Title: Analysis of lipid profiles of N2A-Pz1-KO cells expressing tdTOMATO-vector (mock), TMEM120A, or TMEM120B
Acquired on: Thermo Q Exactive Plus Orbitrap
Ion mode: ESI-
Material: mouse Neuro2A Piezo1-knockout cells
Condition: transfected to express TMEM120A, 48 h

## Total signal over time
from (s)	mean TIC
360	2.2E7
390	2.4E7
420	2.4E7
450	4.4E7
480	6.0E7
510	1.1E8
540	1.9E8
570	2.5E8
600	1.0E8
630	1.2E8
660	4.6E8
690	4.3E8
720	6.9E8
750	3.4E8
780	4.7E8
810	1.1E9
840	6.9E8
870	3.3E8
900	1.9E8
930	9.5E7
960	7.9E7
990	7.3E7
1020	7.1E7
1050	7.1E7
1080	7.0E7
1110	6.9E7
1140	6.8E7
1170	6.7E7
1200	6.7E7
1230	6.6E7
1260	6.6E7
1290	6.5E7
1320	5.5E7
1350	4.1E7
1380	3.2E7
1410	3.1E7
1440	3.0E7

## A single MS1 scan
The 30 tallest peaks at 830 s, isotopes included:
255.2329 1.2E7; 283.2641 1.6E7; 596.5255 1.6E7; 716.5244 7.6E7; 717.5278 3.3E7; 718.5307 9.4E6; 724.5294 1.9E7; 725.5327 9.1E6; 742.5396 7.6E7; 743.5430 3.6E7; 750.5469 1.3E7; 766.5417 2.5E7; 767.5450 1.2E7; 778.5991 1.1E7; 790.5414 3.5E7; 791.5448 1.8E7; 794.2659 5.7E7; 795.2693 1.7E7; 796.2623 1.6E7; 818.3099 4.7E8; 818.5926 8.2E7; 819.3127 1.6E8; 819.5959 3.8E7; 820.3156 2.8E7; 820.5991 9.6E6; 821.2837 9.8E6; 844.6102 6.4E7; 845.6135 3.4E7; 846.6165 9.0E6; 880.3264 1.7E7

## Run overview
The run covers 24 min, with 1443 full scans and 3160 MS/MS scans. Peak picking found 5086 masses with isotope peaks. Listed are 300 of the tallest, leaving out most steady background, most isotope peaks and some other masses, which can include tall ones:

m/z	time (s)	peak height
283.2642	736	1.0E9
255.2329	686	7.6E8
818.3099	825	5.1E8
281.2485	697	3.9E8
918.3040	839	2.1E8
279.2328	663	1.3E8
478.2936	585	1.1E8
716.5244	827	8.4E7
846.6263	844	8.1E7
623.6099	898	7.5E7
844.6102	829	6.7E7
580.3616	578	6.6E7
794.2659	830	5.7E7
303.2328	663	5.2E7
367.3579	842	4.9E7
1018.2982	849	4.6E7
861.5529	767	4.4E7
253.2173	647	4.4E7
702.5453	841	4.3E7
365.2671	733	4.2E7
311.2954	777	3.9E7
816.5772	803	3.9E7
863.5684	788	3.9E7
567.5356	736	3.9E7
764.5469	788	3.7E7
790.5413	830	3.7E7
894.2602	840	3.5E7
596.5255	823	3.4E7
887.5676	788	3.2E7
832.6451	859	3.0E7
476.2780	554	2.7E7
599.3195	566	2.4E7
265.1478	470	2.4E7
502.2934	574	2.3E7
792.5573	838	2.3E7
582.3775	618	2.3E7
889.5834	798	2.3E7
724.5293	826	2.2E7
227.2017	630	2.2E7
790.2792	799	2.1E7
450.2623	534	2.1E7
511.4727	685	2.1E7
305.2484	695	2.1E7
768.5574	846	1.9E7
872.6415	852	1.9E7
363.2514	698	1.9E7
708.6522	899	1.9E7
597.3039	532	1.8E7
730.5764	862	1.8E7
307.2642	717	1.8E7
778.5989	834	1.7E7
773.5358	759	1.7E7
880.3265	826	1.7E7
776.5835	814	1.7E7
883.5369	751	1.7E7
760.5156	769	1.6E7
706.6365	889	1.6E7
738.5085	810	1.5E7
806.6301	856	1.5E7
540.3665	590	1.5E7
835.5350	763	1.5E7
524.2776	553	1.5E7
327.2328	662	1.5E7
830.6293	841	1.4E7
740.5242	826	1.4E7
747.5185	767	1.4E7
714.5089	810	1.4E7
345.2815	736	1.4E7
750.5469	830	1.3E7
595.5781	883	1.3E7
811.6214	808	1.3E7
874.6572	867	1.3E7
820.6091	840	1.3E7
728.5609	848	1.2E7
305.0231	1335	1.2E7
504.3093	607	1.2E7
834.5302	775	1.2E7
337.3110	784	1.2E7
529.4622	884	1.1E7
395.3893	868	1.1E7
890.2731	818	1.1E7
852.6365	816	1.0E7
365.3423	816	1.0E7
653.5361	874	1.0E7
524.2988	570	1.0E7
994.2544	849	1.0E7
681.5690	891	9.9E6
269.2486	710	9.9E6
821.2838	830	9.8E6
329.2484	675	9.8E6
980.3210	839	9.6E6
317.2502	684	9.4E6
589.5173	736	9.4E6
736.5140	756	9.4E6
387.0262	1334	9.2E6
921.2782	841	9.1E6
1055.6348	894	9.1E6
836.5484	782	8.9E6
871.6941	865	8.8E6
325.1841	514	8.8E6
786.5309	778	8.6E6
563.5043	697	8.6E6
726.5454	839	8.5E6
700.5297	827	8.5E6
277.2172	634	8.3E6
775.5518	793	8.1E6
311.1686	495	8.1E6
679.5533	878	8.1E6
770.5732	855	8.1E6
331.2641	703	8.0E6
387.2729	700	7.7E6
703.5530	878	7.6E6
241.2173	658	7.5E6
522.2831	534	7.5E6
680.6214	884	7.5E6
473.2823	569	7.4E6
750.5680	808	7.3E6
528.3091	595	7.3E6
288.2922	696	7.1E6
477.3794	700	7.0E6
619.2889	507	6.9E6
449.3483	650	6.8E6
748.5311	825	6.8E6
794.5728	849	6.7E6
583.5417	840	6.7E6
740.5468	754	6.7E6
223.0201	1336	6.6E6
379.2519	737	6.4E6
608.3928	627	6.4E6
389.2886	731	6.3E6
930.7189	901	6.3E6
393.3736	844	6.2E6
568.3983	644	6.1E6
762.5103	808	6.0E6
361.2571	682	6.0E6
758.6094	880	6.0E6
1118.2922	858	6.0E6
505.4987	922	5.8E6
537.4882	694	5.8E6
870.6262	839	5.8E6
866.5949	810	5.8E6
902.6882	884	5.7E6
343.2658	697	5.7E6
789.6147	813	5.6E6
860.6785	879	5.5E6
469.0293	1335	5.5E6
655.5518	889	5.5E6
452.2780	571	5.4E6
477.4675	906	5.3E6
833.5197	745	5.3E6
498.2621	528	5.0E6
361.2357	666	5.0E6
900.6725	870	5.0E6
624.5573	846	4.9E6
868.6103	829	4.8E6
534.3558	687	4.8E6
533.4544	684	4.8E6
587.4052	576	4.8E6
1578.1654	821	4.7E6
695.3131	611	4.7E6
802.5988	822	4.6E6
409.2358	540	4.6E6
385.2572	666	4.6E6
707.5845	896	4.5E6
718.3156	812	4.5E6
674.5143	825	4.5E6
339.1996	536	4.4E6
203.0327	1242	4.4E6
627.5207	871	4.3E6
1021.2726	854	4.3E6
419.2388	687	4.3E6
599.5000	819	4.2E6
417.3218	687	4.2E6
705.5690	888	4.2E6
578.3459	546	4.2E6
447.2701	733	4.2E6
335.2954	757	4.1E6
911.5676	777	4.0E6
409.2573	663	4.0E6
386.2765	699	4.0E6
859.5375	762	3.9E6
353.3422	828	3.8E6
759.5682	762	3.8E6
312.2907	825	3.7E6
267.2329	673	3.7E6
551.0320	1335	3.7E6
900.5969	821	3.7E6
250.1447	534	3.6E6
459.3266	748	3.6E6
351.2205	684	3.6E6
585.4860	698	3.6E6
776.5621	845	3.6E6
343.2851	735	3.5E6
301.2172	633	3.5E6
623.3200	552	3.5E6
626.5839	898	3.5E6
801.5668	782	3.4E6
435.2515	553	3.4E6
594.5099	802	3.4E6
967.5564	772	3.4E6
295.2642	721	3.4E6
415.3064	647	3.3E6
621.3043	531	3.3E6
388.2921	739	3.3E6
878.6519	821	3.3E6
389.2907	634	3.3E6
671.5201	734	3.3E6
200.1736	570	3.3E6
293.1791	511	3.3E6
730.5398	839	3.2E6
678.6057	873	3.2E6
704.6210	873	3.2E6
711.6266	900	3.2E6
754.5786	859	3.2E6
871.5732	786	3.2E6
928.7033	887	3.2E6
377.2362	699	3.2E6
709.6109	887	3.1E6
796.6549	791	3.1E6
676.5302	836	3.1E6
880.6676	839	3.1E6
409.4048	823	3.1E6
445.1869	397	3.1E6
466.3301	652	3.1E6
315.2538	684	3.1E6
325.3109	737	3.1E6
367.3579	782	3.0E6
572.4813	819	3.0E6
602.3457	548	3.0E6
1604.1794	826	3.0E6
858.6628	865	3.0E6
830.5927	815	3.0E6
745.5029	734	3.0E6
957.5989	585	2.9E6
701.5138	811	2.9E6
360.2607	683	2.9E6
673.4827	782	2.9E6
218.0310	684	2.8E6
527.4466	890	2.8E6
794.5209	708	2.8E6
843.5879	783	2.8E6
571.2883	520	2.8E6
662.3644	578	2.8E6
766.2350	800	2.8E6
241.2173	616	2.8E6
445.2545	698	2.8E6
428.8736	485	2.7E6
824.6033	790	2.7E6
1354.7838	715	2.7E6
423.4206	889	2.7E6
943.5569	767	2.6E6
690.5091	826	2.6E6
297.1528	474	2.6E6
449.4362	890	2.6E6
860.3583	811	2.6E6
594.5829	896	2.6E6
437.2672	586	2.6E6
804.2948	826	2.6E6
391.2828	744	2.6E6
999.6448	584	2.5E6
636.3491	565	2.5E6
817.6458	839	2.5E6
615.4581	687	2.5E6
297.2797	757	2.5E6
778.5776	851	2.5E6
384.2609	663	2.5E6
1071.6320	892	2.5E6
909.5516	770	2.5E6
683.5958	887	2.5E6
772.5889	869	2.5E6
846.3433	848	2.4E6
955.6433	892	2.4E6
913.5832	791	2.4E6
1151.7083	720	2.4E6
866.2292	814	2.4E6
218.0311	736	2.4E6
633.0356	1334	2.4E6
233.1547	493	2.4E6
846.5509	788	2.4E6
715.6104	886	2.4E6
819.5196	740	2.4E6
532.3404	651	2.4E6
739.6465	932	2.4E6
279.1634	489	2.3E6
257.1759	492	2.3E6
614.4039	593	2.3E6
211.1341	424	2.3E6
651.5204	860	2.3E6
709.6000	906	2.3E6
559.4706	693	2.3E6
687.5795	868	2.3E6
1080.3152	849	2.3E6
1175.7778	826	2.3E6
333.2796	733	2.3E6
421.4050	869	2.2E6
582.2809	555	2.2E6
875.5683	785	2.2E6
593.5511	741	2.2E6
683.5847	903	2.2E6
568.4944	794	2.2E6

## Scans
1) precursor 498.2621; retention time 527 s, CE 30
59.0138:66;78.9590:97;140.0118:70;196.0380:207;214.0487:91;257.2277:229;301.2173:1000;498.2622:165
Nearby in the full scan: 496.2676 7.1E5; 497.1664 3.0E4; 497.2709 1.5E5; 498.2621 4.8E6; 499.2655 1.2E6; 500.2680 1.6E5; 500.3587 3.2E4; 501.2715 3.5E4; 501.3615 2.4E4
Fragments are those of a lysophosphatidylethanolamine. Mass fits LPE 20:5, C25H42NO7P, as [M-H]-.

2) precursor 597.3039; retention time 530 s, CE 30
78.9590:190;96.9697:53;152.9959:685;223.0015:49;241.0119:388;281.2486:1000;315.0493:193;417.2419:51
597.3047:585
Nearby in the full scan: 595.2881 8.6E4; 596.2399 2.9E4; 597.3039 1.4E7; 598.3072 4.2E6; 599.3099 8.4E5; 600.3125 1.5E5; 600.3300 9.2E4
Peaks explained: 281.2486 C18H33O2-, 241.0119 C6H10O8P-, 152.9959 C3H6O5P-. LPI 18:1, C27H51O12P, [M-H]-; lysophosphatidylinositol by its class-specific fragments. The chain is known only by its carbons and double bonds.

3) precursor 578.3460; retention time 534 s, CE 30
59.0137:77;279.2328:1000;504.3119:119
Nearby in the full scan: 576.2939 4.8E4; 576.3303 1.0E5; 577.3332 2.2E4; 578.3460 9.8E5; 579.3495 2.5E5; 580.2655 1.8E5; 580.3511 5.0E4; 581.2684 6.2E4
Probably LPC 18:2, C26H50NO7P, as [M+CH3COO]-.

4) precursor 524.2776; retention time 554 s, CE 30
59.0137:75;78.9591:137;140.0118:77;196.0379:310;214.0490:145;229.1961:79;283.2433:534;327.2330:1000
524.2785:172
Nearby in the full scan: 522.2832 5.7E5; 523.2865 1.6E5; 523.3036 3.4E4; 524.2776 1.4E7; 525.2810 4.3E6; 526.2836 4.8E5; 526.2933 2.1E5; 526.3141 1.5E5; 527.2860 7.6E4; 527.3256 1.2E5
Fragments: 283.2433 C21H31-, 196.0379 C5H11NO5P-. Fragments are those of a lysophosphatidylethanolamine. Mass fits LPE 22:6, C27H44NO7P, as [M-H]-. The chain is known only by its carbons and double bonds.

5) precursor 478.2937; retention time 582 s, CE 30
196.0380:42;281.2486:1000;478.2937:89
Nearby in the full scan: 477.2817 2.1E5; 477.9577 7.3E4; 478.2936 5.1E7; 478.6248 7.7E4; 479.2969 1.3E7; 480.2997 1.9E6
[M-H]- of LPE 18:1, C23H46NO7P (rule-based lipid annotation).

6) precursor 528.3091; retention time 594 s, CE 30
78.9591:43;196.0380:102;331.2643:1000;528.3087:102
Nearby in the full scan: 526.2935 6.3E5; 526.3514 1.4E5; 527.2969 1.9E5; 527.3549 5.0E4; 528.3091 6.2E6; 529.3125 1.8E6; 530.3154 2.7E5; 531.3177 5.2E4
Peaks explained: 331.2643 C22H35O2-, 196.0380 C5H11NO5P-, 78.9591 O3P-. Fragments are those of a lysophosphatidylethanolamine. Mass fits LPE 22:4, C27H48NO7P, as [M-H]-.

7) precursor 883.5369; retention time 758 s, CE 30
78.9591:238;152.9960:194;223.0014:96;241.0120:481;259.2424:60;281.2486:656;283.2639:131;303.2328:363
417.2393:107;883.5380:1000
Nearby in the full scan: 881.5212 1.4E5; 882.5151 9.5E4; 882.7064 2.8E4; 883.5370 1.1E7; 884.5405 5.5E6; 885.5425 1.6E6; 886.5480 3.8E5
Assigned ions: 303.2328 C20H31O2-, 281.2486 C18H33O2-, 241.0120 C6H10O8P-, 78.9591 O3P-. phosphatidylinositol; PI 18:1_20:4; C47H81O13P; [M-H]-. Chain lengths come from the fragments; sn-positions and double-bond positions are open.

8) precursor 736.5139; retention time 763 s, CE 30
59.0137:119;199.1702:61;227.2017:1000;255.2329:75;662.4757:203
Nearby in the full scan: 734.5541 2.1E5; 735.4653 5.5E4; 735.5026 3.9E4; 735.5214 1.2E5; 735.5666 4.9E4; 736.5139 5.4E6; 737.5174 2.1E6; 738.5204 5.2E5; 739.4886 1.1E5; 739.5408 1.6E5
Level 3: PC 14:0_14:0 | C36H72NO8P | [M+CH3COO]-. Branching and the place of the chain on the backbone are not determined.

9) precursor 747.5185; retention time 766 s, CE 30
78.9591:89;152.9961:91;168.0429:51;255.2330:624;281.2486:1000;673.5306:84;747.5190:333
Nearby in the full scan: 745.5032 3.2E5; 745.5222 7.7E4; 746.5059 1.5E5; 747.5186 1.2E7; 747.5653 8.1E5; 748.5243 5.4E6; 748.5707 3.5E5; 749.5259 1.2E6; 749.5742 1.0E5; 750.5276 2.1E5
Assigned ions: 281.2486 C18H33O2-, 255.2330 C16H31O2-. Fragments are those of a phosphatidylglycerol (or its isomer BMP). Mass fits PG 16:0_18:1, C40H77O10P, as [M-H]-. Double-bond positions are not determined.

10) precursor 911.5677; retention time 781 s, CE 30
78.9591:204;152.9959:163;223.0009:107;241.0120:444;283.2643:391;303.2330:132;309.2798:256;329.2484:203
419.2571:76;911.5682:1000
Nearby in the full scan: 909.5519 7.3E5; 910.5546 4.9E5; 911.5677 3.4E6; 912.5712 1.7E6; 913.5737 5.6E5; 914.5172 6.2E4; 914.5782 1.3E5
Fragments: 283.2643 C18H35O2-, 241.0120 C6H10O8P-. [M-H]- of PI 40:5, C49H85O13P (rule-based lipid annotation).

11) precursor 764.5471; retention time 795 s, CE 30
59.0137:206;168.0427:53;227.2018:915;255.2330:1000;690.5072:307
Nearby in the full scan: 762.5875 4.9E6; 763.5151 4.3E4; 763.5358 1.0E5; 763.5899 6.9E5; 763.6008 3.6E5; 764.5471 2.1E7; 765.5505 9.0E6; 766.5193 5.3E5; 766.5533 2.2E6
Level 3: PC 14:0_16:0 | C38H76NO8P | [M+CH3COO]-. The spectrum gives chain length, not branching or attachment site.

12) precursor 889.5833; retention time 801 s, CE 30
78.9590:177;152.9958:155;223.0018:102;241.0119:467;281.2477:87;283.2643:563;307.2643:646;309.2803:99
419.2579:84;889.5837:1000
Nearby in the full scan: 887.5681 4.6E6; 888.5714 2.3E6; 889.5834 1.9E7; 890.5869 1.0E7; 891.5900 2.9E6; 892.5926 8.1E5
Fragments: 307.2643 C20H35O2-, 283.2643 C18H35O2-, 241.0119 C6H10O8P-. Level 3: PI 18:0_20:2 | C47H87O13P | [M-H]-. Double-bond positions are not determined.

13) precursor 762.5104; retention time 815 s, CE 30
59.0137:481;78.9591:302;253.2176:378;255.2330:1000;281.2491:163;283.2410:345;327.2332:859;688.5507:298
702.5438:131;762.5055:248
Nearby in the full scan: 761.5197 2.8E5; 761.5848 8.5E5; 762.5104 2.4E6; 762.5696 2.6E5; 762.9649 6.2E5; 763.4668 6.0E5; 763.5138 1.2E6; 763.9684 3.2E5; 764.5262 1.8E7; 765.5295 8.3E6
Level 3: PE 16:0_22:6 | C43H74NO8P | [M-H]-.

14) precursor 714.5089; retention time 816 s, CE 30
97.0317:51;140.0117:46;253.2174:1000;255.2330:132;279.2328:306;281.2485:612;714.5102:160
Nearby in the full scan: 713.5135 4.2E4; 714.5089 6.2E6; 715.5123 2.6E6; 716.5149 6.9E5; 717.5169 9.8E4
The fragments point to phosphatidylethanolamine: PE 16:1_18:1, C39H74NO8P, [M-H]-. Double-bond positions are not determined.

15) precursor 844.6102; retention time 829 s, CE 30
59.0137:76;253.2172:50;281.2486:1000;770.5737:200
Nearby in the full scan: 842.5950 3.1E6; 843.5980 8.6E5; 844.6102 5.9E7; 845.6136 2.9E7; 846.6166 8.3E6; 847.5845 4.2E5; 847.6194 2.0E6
Lipid: PC 18:1_18:1 (C44H84NO8P, [M+CH3COO]-). Double-bond positions are not determined.

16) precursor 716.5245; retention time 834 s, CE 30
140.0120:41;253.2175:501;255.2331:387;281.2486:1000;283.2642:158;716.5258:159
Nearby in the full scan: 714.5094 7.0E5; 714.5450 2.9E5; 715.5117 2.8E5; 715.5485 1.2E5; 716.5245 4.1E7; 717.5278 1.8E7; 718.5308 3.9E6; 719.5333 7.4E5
Lipid: PE 34:1 (C39H76NO8P, [M-H]-). Sum composition; the individual chains are not resolved.

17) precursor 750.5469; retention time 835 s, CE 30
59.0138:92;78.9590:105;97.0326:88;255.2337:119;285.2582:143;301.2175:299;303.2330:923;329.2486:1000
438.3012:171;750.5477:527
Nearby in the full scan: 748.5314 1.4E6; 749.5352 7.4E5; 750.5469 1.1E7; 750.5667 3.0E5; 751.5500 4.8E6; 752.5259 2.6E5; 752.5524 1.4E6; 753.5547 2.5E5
Fragment formulas: 329.2486 C22H33O2-, 303.2330 C20H31O2-, 285.2582 C21H33-. [M-H]- of C43H78NO7P. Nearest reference: PE O-38:5; the fit is partial. Only the total of carbons and double bonds is known.

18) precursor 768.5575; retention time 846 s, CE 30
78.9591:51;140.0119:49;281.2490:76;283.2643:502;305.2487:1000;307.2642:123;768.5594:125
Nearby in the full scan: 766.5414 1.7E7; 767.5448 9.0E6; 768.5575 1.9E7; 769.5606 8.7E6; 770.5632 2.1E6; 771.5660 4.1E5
Fragments are those of a phosphatidylethanolamine. Mass fits PE 18:0_20:3, C43H80NO8P, as [M-H]-.

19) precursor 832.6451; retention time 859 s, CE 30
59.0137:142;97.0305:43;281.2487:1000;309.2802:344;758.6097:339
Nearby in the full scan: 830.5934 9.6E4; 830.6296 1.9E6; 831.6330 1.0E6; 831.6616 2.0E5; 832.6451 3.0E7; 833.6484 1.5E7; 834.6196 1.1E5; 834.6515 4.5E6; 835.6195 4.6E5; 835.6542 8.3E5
Tentatively the lipid PC O-36:1 (C44H88NO7P, [M+CH3COO]-).

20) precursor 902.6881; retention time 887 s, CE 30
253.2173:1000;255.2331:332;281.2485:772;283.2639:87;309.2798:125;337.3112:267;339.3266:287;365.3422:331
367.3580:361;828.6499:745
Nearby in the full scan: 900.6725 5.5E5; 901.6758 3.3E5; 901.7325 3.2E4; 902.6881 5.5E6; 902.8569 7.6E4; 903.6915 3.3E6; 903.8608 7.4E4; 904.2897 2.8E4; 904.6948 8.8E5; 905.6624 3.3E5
Lipid: PC 40:1 (C48H94NO8P, [M+CH3COO]-).

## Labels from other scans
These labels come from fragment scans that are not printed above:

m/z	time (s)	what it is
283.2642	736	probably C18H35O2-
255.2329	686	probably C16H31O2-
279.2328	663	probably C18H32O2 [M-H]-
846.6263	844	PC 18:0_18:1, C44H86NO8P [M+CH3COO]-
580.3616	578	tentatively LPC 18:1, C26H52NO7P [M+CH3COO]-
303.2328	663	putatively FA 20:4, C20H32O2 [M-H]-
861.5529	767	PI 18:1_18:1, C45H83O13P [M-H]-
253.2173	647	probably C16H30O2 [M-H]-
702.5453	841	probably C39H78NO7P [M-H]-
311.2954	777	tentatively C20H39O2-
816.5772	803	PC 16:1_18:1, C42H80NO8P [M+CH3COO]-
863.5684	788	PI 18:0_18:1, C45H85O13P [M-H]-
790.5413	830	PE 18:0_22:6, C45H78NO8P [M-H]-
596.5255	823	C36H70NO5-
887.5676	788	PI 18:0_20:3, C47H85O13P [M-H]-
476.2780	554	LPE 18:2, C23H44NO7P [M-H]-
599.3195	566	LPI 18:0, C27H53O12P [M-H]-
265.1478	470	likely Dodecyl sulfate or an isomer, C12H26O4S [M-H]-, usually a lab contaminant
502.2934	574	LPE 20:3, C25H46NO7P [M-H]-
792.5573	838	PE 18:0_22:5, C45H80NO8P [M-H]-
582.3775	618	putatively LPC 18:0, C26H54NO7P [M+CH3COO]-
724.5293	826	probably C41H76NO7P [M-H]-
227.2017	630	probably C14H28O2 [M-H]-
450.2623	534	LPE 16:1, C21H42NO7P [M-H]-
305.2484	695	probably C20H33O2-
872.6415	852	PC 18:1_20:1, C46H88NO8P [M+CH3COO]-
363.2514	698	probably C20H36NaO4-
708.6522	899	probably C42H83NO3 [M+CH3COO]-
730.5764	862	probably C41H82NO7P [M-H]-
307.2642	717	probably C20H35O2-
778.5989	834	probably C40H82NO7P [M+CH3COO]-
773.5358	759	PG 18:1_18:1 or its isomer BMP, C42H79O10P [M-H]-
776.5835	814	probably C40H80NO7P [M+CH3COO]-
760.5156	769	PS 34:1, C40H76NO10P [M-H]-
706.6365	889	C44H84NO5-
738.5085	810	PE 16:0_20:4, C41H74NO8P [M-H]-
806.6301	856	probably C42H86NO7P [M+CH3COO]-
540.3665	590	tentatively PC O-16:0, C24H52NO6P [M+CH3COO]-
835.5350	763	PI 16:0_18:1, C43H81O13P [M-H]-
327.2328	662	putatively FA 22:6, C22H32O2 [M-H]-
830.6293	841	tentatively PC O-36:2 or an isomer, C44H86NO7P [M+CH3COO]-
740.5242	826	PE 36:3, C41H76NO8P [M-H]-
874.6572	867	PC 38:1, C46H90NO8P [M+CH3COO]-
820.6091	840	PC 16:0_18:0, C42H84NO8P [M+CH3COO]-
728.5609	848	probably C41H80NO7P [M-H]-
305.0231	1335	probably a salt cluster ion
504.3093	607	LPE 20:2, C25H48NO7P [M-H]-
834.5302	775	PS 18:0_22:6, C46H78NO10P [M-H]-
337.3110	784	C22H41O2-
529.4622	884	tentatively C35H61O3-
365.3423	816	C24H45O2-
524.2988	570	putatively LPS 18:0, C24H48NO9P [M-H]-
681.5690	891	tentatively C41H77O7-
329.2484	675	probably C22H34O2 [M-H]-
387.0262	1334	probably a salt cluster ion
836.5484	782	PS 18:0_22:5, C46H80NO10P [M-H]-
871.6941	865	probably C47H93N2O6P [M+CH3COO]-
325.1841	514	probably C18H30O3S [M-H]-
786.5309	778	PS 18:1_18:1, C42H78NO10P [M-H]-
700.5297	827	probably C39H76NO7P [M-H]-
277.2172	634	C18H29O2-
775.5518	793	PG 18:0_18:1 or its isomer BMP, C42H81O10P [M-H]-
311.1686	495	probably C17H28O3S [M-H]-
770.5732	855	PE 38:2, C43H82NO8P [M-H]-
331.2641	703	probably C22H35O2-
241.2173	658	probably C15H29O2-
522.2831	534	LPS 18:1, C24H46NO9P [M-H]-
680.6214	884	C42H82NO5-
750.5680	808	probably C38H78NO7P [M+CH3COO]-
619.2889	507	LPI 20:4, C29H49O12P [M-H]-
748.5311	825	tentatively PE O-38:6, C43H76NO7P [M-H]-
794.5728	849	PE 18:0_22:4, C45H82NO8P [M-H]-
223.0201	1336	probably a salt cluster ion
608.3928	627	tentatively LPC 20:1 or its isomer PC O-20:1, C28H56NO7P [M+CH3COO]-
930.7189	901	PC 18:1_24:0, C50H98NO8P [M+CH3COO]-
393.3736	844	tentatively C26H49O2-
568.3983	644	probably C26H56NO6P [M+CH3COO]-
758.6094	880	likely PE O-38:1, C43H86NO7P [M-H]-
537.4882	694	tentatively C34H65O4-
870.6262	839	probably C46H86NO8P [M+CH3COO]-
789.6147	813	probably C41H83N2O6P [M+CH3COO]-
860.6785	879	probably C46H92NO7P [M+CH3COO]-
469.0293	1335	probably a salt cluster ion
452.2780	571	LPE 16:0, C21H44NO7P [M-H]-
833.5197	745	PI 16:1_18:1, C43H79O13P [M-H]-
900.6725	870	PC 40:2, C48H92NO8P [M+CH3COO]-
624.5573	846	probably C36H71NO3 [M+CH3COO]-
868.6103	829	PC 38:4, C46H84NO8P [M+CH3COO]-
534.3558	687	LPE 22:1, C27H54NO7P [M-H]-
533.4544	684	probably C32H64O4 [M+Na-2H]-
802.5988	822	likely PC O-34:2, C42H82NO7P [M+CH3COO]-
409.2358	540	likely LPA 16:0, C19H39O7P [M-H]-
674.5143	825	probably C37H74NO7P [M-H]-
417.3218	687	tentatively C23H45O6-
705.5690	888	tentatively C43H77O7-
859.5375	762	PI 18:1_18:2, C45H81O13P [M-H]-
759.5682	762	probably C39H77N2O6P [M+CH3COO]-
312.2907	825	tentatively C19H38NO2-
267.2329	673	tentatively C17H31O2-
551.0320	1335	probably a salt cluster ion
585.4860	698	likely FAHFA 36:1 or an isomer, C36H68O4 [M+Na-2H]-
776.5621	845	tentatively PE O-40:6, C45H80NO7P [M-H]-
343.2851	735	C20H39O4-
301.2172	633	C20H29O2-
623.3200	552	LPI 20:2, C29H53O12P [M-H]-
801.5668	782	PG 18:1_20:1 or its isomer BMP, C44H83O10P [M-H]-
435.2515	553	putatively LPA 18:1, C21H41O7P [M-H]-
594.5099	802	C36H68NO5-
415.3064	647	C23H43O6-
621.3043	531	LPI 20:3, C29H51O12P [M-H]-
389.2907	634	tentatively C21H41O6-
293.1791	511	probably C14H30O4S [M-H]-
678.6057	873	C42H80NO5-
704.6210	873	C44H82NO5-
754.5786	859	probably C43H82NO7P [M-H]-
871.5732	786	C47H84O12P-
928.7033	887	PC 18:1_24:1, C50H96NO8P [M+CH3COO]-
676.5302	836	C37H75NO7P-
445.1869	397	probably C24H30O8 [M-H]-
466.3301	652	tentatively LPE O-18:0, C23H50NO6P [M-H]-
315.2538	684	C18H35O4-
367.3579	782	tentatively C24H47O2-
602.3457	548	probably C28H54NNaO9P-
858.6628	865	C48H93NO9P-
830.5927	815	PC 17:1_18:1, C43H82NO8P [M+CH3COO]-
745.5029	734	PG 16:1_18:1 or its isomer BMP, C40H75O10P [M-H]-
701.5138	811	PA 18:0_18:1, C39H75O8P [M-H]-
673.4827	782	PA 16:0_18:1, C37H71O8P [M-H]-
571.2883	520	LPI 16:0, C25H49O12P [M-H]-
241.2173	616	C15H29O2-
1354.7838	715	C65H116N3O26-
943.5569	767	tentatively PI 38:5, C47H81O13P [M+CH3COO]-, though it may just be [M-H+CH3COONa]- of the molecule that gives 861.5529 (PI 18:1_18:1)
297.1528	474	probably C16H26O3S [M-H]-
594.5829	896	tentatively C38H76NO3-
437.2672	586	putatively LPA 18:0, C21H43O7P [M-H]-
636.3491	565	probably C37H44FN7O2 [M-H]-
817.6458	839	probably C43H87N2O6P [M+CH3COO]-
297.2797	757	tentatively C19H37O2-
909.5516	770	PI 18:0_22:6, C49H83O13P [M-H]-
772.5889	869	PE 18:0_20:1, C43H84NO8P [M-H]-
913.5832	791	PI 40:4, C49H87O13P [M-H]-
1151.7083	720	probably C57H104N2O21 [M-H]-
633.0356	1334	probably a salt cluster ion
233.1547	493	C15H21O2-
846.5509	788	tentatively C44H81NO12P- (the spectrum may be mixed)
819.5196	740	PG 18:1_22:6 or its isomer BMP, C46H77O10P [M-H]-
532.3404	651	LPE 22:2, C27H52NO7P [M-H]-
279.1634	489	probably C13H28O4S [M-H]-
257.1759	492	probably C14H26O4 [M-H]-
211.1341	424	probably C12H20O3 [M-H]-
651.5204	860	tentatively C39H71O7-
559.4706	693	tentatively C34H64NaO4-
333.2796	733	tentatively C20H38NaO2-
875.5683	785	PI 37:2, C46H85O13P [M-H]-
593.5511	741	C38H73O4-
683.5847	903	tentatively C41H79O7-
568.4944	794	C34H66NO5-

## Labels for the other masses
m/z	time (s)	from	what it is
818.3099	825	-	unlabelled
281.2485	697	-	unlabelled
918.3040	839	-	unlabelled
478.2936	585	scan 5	LPE 18:1, C23H46NO7P [M-H]-
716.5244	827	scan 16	PE 34:1, C39H76NO8P [M-H]-
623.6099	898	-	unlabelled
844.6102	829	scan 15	PC 18:1_18:1, C44H84NO8P [M+CH3COO]-
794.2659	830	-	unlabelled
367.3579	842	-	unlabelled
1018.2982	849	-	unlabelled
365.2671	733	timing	probably [M-H+CH3COONa]- of the molecule that gives 283.2642 (C18H36O2)
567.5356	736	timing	probably [2M-H]- of the molecule that gives 283.2642 (C18H36O2)
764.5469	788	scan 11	PC 14:0_16:0, C38H76NO8P [M+CH3COO]-
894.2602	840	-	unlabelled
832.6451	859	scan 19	tentatively PC O-36:1, C44H88NO7P [M+CH3COO]-
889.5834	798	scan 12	PI 18:0_20:2, C47H87O13P [M-H]-
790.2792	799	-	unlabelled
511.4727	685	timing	probably [M-H]- of the molecule that gives 533.4544 (C32H64O4)
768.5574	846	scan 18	PE 18:0_20:3, C43H80NO8P [M-H]-
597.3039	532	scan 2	LPI 18:1, C27H51O12P [M-H]-
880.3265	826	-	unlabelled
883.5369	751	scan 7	PI 18:1_20:4, C47H81O13P [M-H]-
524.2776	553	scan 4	LPE 22:6, C27H44NO7P [M-H]-
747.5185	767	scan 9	PG 16:0_18:1 or its isomer BMP, C40H77O10P [M-H]-
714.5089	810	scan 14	PE 16:1_18:1, C39H74NO8P [M-H]-
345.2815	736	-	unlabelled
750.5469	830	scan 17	tentatively PE O-38:5 or an isomer, C43H78NO7P [M-H]-
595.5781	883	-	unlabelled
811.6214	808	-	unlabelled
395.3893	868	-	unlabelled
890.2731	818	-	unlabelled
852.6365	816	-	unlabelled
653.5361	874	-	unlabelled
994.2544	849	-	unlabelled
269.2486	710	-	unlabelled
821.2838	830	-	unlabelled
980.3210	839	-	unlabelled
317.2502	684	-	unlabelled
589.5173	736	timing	probably [2M+Na-2H]- of the molecule that gives 283.2642 (C18H36O2)
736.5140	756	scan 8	PC 14:0_14:0, C36H72NO8P [M+CH3COO]-
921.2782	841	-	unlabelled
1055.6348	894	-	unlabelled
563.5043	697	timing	probably [M-H]- of the molecule that gives 585.4860 (likely FAHFA 36:1 or an isomer)
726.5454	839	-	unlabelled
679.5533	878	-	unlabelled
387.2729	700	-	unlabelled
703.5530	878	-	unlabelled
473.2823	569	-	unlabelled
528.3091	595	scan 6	LPE 22:4, C27H48NO7P [M-H]-
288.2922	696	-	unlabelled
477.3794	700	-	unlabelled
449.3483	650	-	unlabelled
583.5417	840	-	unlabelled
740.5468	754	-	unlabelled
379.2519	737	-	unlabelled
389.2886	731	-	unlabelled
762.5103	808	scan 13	PE 16:0_22:6, C43H74NO8P [M-H]-
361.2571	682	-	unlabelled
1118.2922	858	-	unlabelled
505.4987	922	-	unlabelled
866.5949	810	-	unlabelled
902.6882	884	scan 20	PC 40:1, C48H94NO8P [M+CH3COO]-
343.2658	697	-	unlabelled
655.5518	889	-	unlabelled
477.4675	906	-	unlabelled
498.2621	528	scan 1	LPE 20:5, C25H42NO7P [M-H]-
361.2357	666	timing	probably [M-H+CH3COONa]- of the molecule that gives 279.2328 (C18H32O2)
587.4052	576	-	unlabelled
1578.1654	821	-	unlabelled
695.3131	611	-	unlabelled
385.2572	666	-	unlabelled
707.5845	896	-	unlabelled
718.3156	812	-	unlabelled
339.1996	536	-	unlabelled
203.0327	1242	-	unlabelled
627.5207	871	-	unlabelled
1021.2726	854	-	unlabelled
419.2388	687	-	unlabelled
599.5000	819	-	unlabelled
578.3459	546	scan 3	likely LPC 18:2, C26H50NO7P [M+CH3COO]-
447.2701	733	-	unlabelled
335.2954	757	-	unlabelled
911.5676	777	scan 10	PI 40:5, C49H85O13P [M-H]-
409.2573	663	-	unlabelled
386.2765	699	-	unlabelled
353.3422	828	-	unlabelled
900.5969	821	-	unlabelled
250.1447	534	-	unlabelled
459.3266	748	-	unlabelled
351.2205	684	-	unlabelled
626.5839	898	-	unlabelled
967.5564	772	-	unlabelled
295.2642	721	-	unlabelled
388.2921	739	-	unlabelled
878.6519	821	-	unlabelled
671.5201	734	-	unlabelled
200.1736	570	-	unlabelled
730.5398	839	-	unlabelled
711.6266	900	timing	probably [M+NO3]- of the molecule that gives 708.6522 (C42H83NO3)
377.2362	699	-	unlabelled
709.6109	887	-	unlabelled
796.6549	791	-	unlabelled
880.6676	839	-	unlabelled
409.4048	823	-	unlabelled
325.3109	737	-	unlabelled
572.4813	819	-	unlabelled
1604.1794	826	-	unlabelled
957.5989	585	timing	probably [2M-H]- of the molecule that gives 478.2936 (LPE 18:1)
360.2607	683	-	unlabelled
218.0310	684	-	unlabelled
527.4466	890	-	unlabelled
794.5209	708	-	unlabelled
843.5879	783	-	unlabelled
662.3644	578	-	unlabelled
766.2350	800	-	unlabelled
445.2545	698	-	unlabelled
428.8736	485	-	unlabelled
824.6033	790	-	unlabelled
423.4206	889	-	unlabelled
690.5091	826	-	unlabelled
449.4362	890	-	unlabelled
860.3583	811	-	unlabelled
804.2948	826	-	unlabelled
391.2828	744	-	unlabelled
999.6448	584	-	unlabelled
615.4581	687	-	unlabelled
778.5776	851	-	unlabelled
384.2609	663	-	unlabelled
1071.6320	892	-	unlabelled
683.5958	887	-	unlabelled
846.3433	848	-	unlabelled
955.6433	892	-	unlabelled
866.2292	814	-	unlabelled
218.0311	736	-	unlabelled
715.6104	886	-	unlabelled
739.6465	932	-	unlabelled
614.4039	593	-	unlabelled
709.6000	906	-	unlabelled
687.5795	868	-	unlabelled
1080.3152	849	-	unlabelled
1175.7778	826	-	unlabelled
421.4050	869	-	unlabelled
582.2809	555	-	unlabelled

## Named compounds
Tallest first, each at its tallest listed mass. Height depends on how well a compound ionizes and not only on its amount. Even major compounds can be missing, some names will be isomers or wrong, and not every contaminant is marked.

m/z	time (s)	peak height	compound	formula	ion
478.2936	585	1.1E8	LPE 18:1	C23H46NO7P	[M-H]-
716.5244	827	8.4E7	PE 34:1	C39H76NO8P	[M-H]-
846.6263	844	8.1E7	PC 18:0_18:1	C44H86NO8P	[M+CH3COO]-
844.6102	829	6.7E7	PC 18:1_18:1	C44H84NO8P	[M+CH3COO]-
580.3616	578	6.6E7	tentatively LPC 18:1	C26H52NO7P	[M+CH3COO]-
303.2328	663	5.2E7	putatively FA 20:4	C20H32O2	[M-H]-
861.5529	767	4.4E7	PI 18:1_18:1	C45H83O13P	[M-H]-
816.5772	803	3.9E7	PC 16:1_18:1	C42H80NO8P	[M+CH3COO]-
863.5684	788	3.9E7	PI 18:0_18:1	C45H85O13P	[M-H]-
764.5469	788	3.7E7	PC 14:0_16:0	C38H76NO8P	[M+CH3COO]-
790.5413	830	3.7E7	PE 18:0_22:6	C45H78NO8P	[M-H]-
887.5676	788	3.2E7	PI 18:0_20:3	C47H85O13P	[M-H]-
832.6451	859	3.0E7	tentatively PC O-36:1	C44H88NO7P	[M+CH3COO]-
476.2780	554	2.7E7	LPE 18:2	C23H44NO7P	[M-H]-
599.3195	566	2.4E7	LPI 18:0	C27H53O12P	[M-H]-
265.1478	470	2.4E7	likely Dodecyl sulfate or an isomer, usually a lab contaminant	C12H26O4S	[M-H]-
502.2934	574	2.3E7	LPE 20:3	C25H46NO7P	[M-H]-
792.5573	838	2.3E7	PE 18:0_22:5	C45H80NO8P	[M-H]-
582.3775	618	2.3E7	putatively LPC 18:0	C26H54NO7P	[M+CH3COO]-
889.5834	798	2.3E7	PI 18:0_20:2	C47H87O13P	[M-H]-
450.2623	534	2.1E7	LPE 16:1	C21H42NO7P	[M-H]-
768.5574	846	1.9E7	PE 18:0_20:3	C43H80NO8P	[M-H]-
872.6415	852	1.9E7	PC 18:1_20:1	C46H88NO8P	[M+CH3COO]-
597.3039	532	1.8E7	LPI 18:1	C27H51O12P	[M-H]-
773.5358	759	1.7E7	PG 18:1_18:1 or its isomer BMP	C42H79O10P	[M-H]-
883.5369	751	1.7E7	PI 18:1_20:4	C47H81O13P	[M-H]-
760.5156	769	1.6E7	PS 34:1	C40H76NO10P	[M-H]-
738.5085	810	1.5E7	PE 16:0_20:4	C41H74NO8P	[M-H]-
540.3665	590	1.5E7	tentatively PC O-16:0	C24H52NO6P	[M+CH3COO]-
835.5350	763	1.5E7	PI 16:0_18:1	C43H81O13P	[M-H]-
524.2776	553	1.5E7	LPE 22:6	C27H44NO7P	[M-H]-
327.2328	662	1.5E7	putatively FA 22:6	C22H32O2	[M-H]-
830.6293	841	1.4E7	tentatively PC O-36:2 or an isomer	C44H86NO7P	[M+CH3COO]-
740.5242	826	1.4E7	PE 36:3	C41H76NO8P	[M-H]-
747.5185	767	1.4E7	PG 16:0_18:1 or its isomer BMP	C40H77O10P	[M-H]-
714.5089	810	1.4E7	PE 16:1_18:1	C39H74NO8P	[M-H]-
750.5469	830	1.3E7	tentatively PE O-38:5 or an isomer	C43H78NO7P	[M-H]-
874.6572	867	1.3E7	PC 38:1	C46H90NO8P	[M+CH3COO]-
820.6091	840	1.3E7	PC 16:0_18:0	C42H84NO8P	[M+CH3COO]-
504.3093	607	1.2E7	LPE 20:2	C25H48NO7P	[M-H]-
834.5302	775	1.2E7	PS 18:0_22:6	C46H78NO10P	[M-H]-
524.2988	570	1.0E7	putatively LPS 18:0	C24H48NO9P	[M-H]-
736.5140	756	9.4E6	PC 14:0_14:0	C36H72NO8P	[M+CH3COO]-
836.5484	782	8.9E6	PS 18:0_22:5	C46H80NO10P	[M-H]-
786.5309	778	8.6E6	PS 18:1_18:1	C42H78NO10P	[M-H]-
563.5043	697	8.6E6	likely FAHFA 36:1 or an isomer	C36H68O4	probably [M-H]-
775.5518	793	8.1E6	PG 18:0_18:1 or its isomer BMP	C42H81O10P	[M-H]-
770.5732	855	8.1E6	PE 38:2	C43H82NO8P	[M-H]-
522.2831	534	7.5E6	LPS 18:1	C24H46NO9P	[M-H]-
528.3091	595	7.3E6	LPE 22:4	C27H48NO7P	[M-H]-
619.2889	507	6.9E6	LPI 20:4	C29H49O12P	[M-H]-
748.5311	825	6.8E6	tentatively PE O-38:6	C43H76NO7P	[M-H]-
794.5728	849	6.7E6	PE 18:0_22:4	C45H82NO8P	[M-H]-
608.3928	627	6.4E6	tentatively LPC 20:1 or its isomer PC O-20:1	C28H56NO7P	[M+CH3COO]-
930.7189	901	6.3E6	PC 18:1_24:0	C50H98NO8P	[M+CH3COO]-
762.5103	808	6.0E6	PE 16:0_22:6	C43H74NO8P	[M-H]-
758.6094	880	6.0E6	likely PE O-38:1	C43H86NO7P	[M-H]-
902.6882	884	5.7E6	PC 40:1	C48H94NO8P	[M+CH3COO]-
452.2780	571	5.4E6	LPE 16:0	C21H44NO7P	[M-H]-
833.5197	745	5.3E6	PI 16:1_18:1	C43H79O13P	[M-H]-
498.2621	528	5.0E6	LPE 20:5	C25H42NO7P	[M-H]-
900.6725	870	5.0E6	PC 40:2	C48H92NO8P	[M+CH3COO]-
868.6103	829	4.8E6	PC 38:4	C46H84NO8P	[M+CH3COO]-
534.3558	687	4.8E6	LPE 22:1	C27H54NO7P	[M-H]-
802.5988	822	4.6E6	likely PC O-34:2	C42H82NO7P	[M+CH3COO]-
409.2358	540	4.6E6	likely LPA 16:0	C19H39O7P	[M-H]-
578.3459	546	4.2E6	likely LPC 18:2	C26H50NO7P	[M+CH3COO]-
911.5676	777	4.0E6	PI 40:5	C49H85O13P	[M-H]-
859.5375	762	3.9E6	PI 18:1_18:2	C45H81O13P	[M-H]-
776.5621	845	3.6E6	tentatively PE O-40:6	C45H80NO7P	[M-H]-